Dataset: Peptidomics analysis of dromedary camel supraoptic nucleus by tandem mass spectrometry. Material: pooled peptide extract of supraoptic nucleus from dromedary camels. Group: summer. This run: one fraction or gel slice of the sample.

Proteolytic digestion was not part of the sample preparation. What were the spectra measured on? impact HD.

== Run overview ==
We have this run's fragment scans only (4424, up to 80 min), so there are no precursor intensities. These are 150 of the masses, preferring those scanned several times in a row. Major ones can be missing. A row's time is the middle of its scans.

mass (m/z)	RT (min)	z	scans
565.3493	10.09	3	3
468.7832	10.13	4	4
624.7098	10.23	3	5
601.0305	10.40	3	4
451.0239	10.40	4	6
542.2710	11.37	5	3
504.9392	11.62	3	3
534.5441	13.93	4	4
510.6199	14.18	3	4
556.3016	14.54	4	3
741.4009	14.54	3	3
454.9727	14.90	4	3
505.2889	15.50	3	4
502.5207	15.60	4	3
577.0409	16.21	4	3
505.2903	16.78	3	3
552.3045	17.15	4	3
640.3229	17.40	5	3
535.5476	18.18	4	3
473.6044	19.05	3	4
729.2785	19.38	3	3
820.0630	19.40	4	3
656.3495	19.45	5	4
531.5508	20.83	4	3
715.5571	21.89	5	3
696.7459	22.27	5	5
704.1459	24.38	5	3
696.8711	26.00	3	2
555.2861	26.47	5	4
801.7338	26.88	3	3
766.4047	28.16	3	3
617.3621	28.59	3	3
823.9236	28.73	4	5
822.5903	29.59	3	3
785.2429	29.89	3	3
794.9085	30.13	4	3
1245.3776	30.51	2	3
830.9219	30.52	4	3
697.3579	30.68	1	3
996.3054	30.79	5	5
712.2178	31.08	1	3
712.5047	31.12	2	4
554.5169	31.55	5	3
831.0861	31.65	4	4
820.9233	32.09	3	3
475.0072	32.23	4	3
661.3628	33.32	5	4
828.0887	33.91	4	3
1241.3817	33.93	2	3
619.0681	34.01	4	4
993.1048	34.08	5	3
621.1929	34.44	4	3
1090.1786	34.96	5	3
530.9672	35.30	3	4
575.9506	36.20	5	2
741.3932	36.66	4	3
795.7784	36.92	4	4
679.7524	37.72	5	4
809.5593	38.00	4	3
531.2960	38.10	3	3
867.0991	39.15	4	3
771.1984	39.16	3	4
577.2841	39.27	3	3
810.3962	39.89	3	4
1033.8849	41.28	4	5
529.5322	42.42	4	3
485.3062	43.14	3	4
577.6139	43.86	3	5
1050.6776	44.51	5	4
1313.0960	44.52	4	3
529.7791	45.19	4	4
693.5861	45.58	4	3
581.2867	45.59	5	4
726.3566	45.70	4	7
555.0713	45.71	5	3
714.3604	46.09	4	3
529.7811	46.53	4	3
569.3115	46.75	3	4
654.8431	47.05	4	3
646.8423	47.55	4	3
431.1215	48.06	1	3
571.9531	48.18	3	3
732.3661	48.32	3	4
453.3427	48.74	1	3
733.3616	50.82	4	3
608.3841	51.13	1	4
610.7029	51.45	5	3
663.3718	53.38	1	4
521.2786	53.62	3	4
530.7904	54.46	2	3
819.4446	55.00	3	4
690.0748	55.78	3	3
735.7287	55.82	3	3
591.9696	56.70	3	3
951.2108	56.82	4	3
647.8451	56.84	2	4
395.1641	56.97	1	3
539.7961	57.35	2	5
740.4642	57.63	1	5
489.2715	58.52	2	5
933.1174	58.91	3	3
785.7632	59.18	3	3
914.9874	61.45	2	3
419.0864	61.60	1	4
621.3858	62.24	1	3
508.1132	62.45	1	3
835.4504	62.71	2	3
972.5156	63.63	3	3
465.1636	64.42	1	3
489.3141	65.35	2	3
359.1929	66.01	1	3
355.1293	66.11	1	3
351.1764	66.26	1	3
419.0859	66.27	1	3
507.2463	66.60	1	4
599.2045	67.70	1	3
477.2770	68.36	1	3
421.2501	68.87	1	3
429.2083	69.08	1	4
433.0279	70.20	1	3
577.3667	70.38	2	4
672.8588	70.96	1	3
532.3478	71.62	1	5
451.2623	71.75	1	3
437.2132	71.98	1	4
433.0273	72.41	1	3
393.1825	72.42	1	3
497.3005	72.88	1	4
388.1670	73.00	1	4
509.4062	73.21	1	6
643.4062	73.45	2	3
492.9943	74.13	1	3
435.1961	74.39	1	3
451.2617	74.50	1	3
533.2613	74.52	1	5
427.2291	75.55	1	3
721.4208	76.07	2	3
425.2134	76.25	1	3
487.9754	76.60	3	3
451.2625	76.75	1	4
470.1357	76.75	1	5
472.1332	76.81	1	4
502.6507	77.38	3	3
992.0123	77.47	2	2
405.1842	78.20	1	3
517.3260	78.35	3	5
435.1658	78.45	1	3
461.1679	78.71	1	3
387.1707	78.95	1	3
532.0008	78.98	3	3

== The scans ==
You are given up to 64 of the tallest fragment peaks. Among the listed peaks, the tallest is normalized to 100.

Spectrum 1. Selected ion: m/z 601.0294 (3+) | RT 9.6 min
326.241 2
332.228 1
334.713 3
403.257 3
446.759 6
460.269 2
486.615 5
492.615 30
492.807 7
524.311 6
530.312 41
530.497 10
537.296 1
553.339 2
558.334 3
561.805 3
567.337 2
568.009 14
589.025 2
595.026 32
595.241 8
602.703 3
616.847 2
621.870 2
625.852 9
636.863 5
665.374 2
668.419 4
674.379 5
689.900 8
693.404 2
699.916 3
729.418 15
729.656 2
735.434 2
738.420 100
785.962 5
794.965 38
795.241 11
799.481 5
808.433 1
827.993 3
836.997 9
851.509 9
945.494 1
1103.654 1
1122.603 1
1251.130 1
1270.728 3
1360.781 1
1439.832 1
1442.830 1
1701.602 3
Best match: VLLPKKTESHHKAKGK
Assignment confidence: secure
Other contenders: n/a
Assignments:
326.241 2 b3
332.228 1 y3
334.713 3 y6^2+
403.257 3 none
446.759 6 y8^2+
460.269 2 none
486.615 5 none
492.615 30 none
492.807 7 none
524.311 6 none
530.312 41 y14^3+
530.497 10 none
537.296 1 none
553.339 2 none
558.334 3 b10-H2O^2+
561.805 3 y10^2+
567.337 2 b10^2+
568.009 14 y15^3+
589.025 2 none
595.026 32 p-H2O^3+
595.241 8 none
602.703 3 none
616.847 2 y11-H2O^2+
621.870 2 none
625.852 9 y11^2+
636.863 5 none
665.374 2 none
668.419 4 y6
674.379 5 none
689.900 8 y12^2+
693.404 2 none
699.916 3 b12^2+
729.418 15 y13-H2O^2+
729.656 2 none
735.434 2 b13^2+
738.420 100 y13^2+
785.962 5 y14-H2O^2+
794.965 38 y14^2+
795.241 11 none
799.481 5 b14^2+
808.433 1 none
827.993 3 b15^2+
836.997 9 none
851.509 9 y15^2+
945.494 1 none
1103.654 1 none
1122.603 1 y10
1251.130 1 none
1270.728 3 b11
1360.781 1 y12-H2O
1439.832 1 none
1442.830 1 none
1701.602 3 none

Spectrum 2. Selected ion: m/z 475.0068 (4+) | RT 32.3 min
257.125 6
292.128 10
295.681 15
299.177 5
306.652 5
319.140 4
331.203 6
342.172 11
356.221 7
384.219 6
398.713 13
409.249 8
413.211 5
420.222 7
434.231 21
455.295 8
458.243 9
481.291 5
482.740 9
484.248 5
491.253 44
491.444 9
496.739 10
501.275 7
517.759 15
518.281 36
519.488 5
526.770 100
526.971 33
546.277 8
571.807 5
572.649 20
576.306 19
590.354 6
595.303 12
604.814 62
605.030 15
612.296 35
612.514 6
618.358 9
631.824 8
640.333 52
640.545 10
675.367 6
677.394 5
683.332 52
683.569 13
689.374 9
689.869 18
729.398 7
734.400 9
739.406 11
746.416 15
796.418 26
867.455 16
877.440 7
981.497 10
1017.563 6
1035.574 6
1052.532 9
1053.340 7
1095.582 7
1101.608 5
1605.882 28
Best match: YQKVVAGVANALAHRYH
Assignment confidence: secure
Other contenders: n/a
Assignments:
257.125 6 internal-ANA
292.128 10 b2
295.681 15 none
299.177 5 none
306.652 5 y4^2+
319.140 4 y2
331.203 6 none
342.172 11 y5^2+
356.221 7 none
384.219 6 none
398.713 13 y6^2+
409.249 8 none
413.211 5 none
420.222 7 b3
434.231 21 y7^2+
455.295 8 internal-QKVV
458.243 9 none
481.291 5 none
482.740 9 y8-NH3^2+
484.248 5 none
491.253 44 y8^2+
491.444 9 none
496.739 10 none
501.275 7 b4-H2O
517.759 15 none
518.281 36 none
519.488 5 none
526.770 100 y9^2+
526.971 33 b15^3+
546.277 8 none
571.807 5 none
572.649 20 none
576.306 19 y10^2+
590.354 6 none
595.303 12 none
604.814 62 y11^2+
605.030 15 none
612.296 35 y4
612.514 6 none
618.358 9 b5
631.824 8 y12-NH3^2+
640.333 52 y12^2+
640.545 10 none
675.367 6 none
677.394 5 none
683.332 52 y5
683.569 13 none
689.374 9 none
689.869 18 y13^2+
729.398 7 b7-NH3
734.400 9 none
739.406 11 y14^2+
746.416 15 b7
796.418 26 y6
867.455 16 y7
877.440 7 none
981.497 10 y8
1017.563 6 none
1035.574 6 none
1052.532 9 y9
1053.340 7 none
1095.582 7 none
1101.608 5 b11
1605.882 28 y15

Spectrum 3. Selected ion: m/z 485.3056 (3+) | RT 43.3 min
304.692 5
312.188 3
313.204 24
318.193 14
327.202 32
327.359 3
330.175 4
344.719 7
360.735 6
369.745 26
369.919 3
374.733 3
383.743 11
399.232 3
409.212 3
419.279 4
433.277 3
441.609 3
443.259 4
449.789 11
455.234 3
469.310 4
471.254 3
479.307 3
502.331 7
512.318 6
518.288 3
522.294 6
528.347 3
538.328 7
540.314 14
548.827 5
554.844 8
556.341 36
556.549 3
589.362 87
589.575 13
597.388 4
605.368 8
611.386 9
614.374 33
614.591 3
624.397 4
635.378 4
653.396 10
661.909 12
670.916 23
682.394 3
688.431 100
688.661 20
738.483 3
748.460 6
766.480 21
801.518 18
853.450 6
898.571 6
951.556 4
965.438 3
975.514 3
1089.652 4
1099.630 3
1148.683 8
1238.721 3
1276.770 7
Best match: LLKNSPLVSRLTL
Assignment confidence: secure
Other contenders: n/a
Assignments:
304.692 5 none
312.188 3 none
313.204 24 none
318.193 14 b6-H2O^2+
327.202 32 b6^2+
327.359 3 none
330.175 4 internal-KNS
344.719 7 y6^2+
360.735 6 none
369.745 26 none
369.919 3 none
374.733 3 b7-H2O^2+
383.743 11 b7^2+
399.232 3 none
409.212 3 none
419.279 4 none
433.277 3 b8^2+
441.609 3 none
443.259 4 internal-LKNS
449.789 11 y8^2+
455.234 3 none
469.310 4 b4
471.254 3 none
479.307 3 p-H2O^3+
502.331 7 y4
512.318 6 none
518.288 3 none
522.294 6 none
528.347 3 a5
538.328 7 b5-H2O
540.314 14 none
548.827 5 none
554.844 8 b10^2+
556.341 36 b5
556.549 3 none
589.362 87 y5
589.575 13 none
597.388 4 none
605.368 8 y11-H2O^2+
611.386 9 b11^2+
614.374 33 y11^2+
614.591 3 none
624.397 4 none
635.378 4 b6-H2O
653.396 10 b6
661.909 12 b12^2+
670.916 23 y12^2+
682.394 3 none
688.431 100 y6
688.661 20 none
738.483 3 a7
748.460 6 b7-H2O
766.480 21 b7
801.518 18 y7
853.450 6 none
898.571 6 y8
951.556 4 none
965.438 3 none
975.514 3 none
1089.652 4 none
1099.630 3 y10
1148.683 8 none
1238.721 3 none
1276.770 7 none

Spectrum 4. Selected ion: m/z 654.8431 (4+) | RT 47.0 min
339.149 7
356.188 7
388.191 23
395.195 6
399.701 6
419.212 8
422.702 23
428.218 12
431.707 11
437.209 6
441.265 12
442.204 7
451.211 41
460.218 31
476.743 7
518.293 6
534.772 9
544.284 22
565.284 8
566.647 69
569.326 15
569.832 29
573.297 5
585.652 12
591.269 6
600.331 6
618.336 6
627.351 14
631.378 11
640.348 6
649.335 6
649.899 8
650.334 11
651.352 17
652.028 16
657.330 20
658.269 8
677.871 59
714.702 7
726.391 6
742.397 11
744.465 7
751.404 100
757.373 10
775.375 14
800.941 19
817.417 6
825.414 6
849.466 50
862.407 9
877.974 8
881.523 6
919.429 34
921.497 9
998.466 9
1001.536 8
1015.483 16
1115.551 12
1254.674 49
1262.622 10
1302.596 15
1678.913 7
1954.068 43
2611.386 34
Best match: ALRTGEM(+15.99)SGPVFTDSGIHIILRTE
Assignment confidence: secure
Other contenders: n/a
Assignments:
339.149 7 none
356.188 7 none
388.191 23 b7^2+
395.195 6 none
399.701 6 none
419.212 8 none
422.702 23 b8-H2O^2+
428.218 12 none
431.707 11 b8^2+
437.209 6 none
441.265 12 y7^2+
442.204 7 none
451.211 41 b9-H2O^2+
460.218 31 b9^2+
476.743 7 none
518.293 6 y4
534.772 9 none
544.284 22 none
565.284 8 none
566.647 69 y15^3+
569.326 15 none
569.832 29 y10^2+
573.297 5 none
585.652 12 y16^3+
591.269 6 none
600.331 6 none
618.336 6 y11-H2O^2+
627.351 14 y11^2+
631.378 11 y5
640.348 6 none
649.335 6 none
649.899 8 none
650.334 11 p-H2O^4+
651.352 17 none
652.028 16 none
657.330 20 none
658.269 8 none
677.871 59 y12^2+
714.702 7 none
726.391 6 none
742.397 11 y13-H2O^2+
744.465 7 y6
751.404 100 y13^2+
757.373 10 b7-H2O
775.375 14 b7
800.941 19 y14^2+
817.417 6 none
825.414 6 none
849.466 50 y15^2+
862.407 9 b8
877.974 8 y16^2+
881.523 6 y7
919.429 34 b9
921.497 9 y17^2+
998.466 9 b10-H2O
1001.536 8 none
1015.483 16 none
1115.551 12 b11
1254.674 49 none
1262.622 10 b12
1302.596 15 none
1678.913 7 none
1954.068 43 none
2611.386 34 none

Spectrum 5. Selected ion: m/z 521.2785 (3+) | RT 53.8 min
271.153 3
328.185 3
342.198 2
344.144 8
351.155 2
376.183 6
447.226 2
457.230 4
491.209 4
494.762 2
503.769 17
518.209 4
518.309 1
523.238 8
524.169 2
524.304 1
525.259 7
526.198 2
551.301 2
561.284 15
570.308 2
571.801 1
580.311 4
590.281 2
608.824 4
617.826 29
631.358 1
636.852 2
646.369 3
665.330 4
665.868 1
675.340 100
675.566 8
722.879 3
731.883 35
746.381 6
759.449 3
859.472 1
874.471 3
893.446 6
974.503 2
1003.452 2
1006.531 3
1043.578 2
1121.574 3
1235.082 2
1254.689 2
Best match: VLDLDLFRVDKGGD
Assignment confidence: secure
Other contenders: n/a
Assignments:
271.153 3 none
328.185 3 b3
342.198 2 none
344.144 8 internal-DLD
351.155 2 none
376.183 6 y4
447.226 2 y8^2+
457.230 4 internal-LDLD
491.209 4 y5
494.762 2 y9-H2O^2+
503.769 17 y9^2+
518.209 4 none
518.309 1 none
523.238 8 none
524.169 2 none
524.304 1 none
525.259 7 none
526.198 2 none
551.301 2 none
561.284 15 y10^2+
570.308 2 none
571.801 1 none
580.311 4 none
590.281 2 y6
608.824 4 y11-H2O^2+
617.826 29 y11^2+
631.358 1 none
636.852 2 none
646.369 3 none
665.330 4 none
665.868 1 none
675.340 100 y12^2+
675.566 8 none
722.879 3 y13-H2O^2+
731.883 35 y13^2+
746.381 6 y7
759.449 3 none
859.472 1 none
874.471 3 none
893.446 6 y8
974.503 2 none
1003.452 2 none
1006.531 3 y9
1043.578 2 none
1121.574 3 y10
1235.082 2 none
1254.689 2 none

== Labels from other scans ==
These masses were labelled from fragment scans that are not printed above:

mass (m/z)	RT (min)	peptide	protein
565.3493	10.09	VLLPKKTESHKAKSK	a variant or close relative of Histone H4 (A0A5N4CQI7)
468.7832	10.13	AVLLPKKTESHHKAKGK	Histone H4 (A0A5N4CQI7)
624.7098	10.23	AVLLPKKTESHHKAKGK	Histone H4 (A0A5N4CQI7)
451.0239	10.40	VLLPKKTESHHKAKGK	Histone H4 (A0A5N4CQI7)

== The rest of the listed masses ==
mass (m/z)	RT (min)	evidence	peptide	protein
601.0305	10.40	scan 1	VLLPKKTESHHKAKGK	Histone H4 (A0A5N4CQI7)
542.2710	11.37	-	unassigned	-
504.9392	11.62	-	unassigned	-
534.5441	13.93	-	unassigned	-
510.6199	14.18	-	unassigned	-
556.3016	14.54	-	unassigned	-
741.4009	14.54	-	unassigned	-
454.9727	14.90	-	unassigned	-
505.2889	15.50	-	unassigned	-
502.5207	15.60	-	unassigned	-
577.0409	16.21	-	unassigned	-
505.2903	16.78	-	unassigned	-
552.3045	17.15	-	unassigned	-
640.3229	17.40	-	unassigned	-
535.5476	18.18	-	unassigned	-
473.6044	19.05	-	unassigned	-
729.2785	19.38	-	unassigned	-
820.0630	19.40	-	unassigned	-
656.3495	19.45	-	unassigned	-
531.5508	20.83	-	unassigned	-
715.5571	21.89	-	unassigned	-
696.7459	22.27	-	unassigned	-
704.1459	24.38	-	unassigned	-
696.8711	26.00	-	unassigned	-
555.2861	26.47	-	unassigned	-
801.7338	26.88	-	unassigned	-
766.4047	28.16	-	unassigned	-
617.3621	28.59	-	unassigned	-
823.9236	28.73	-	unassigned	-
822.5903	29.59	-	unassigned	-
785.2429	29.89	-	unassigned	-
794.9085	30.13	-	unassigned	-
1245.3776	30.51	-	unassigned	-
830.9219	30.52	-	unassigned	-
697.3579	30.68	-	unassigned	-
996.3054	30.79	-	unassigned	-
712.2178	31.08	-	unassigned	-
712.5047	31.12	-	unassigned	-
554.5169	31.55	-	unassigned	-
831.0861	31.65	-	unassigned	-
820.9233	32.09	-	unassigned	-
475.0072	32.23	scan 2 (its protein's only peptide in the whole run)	YQKVVAGVANALAHRYH	HBB (or a close relative) (rests on one peptide)
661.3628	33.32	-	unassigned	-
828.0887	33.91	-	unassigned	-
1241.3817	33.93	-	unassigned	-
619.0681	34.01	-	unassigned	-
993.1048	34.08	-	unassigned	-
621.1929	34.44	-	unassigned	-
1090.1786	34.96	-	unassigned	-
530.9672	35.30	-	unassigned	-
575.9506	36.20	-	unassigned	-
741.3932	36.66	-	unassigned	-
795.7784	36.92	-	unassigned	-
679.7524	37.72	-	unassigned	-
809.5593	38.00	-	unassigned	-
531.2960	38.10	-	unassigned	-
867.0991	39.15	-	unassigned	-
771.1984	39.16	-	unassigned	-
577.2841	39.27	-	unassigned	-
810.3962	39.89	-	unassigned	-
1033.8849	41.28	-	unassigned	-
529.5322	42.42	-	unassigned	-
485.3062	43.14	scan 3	LLKNSPLVSRLTL	Malate dehydrogenase (A0A5N4CXG3)
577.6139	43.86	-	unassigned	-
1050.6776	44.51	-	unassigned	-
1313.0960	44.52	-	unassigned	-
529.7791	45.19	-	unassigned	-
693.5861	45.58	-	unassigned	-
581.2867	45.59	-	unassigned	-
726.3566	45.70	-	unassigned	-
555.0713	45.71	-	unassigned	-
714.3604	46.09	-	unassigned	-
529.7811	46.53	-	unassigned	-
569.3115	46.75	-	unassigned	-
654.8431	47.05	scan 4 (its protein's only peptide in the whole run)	ALRTGEM(+15.99)SGPVFTDSGIHIILRTE	Peptidyl-prolyl cis-trans isomerase (A0A5N4CL71) (rests on one peptide)
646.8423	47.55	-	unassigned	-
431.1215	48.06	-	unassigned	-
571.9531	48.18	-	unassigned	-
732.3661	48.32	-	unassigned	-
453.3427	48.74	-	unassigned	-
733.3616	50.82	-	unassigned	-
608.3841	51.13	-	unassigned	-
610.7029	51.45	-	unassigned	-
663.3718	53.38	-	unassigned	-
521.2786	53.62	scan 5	VLDLDLFRVDKGGD	Serine--tRNA ligase, cytoplasmic (A0A5N4DTB6)
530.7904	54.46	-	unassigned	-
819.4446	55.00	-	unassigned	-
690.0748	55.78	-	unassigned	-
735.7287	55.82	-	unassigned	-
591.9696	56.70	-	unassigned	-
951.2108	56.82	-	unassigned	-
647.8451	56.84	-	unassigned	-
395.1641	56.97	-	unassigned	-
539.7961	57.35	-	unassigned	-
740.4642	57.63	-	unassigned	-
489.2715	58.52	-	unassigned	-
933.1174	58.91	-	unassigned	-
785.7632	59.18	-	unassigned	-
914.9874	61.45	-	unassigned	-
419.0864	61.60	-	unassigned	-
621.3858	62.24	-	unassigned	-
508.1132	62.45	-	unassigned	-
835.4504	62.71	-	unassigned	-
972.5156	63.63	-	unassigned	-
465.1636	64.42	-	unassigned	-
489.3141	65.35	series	likely a PEG-type polymer or detergent, in a series with steps of C2H4O	-
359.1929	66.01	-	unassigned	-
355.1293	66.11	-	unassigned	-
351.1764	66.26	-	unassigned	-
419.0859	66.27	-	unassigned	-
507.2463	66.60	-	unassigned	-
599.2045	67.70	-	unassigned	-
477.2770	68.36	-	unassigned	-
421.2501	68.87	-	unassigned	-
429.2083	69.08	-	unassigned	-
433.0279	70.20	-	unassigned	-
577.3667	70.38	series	likely a PEG-type polymer or detergent, in a series with steps of C2H4O	-
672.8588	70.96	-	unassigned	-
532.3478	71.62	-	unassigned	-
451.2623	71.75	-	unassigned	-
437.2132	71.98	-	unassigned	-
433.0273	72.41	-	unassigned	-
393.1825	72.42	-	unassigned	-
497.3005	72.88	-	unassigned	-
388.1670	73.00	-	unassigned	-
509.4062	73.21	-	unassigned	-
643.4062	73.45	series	likely a PEG-type polymer or detergent, in a series with steps of C2H4O	-
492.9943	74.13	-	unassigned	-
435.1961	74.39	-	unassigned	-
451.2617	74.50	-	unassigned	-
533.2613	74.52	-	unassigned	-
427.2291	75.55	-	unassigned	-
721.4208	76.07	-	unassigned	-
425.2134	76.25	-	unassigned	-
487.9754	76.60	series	likely a PEG-type polymer or detergent, in a series with steps of C2H4O	-
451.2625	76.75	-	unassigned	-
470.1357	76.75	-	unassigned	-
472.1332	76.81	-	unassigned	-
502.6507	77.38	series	likely a PEG-type polymer or detergent, in a series with steps of C2H4O	-
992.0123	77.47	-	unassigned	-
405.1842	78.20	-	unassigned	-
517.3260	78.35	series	likely a PEG-type polymer or detergent, in a series with steps of C2H4O	-
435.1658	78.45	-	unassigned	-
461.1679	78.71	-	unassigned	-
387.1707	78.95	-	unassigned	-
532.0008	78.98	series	likely a PEG-type polymer or detergent, in a series with steps of C2H4O	-

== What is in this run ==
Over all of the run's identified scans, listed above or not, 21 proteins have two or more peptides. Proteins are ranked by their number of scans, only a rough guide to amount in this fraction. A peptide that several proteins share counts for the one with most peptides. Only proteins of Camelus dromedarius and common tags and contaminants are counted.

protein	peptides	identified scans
Histone H4 (Cadr_000022263, A0A5N4CQI7)	6	32
Hemoglobin subunit alpha (HBA, P63106)	5	12
Malate dehydrogenase (Cadr_000023726, A0A5N4CXG3)	3	11
Enolase (Cadr_000013178, A0A5N4DC45)	3	10
Creatine kinase B-type (Cadr_000006514, A0A5N4E2R9)	2	9
Triosephosphate isomerase (Cadr_000029358, A0A5N4C6L9)	3	6
Serine--tRNA ligase, cytoplasmic (Cadr_000010851, A0A5N4DTB6)	2	6
Tubulin alpha chain (Cadr_000016892, A0A5N4DF99)	2	6
Phosphoglycerate kinase (Cadr_000003108, A0A5N4C286)	4	5
ATP synthase F(0) complex subunit e, mitochondrial (Cadr_000002413, A0A5N4EFB2)	2	5
Synaptic vesicle membrane protein VAT-1 homolog (Cadr_000019553, A0A5N4D173)	2	4
Cytochrome b-c1 complex subunit Rieske, mitochondrial (Cadr_000011449, A0A5N4DV04)	2	4
Peptidyl-prolyl cis-trans isomerase (Cadr_000003156, A0A5N4C1Q7)	2	4
Protein S100 (Cadr_000024774, A0A5N4CNQ3)	2	4
Pyruvate kinase (Cadr_000026320, A0A5N4CF40)	2	3
Myelin-oligodendrocyte glycoprotein (Cadr_000022171, A0A5N4CT17)	2	3
ProSAAS (ProSAAS, A0A5N4C195)	2	3
Histone H3 (Histone H3, A0A5N4CP29)	2	3
Stathmin (Stathmin, A0A5N4DD87)	2	3
Microtubule-associated protein (Cadr_000019613, A0A5N4D0Z7)	2	2
Cofilin-1 (Cofilin-1, A0A5N4BXP5)	2	2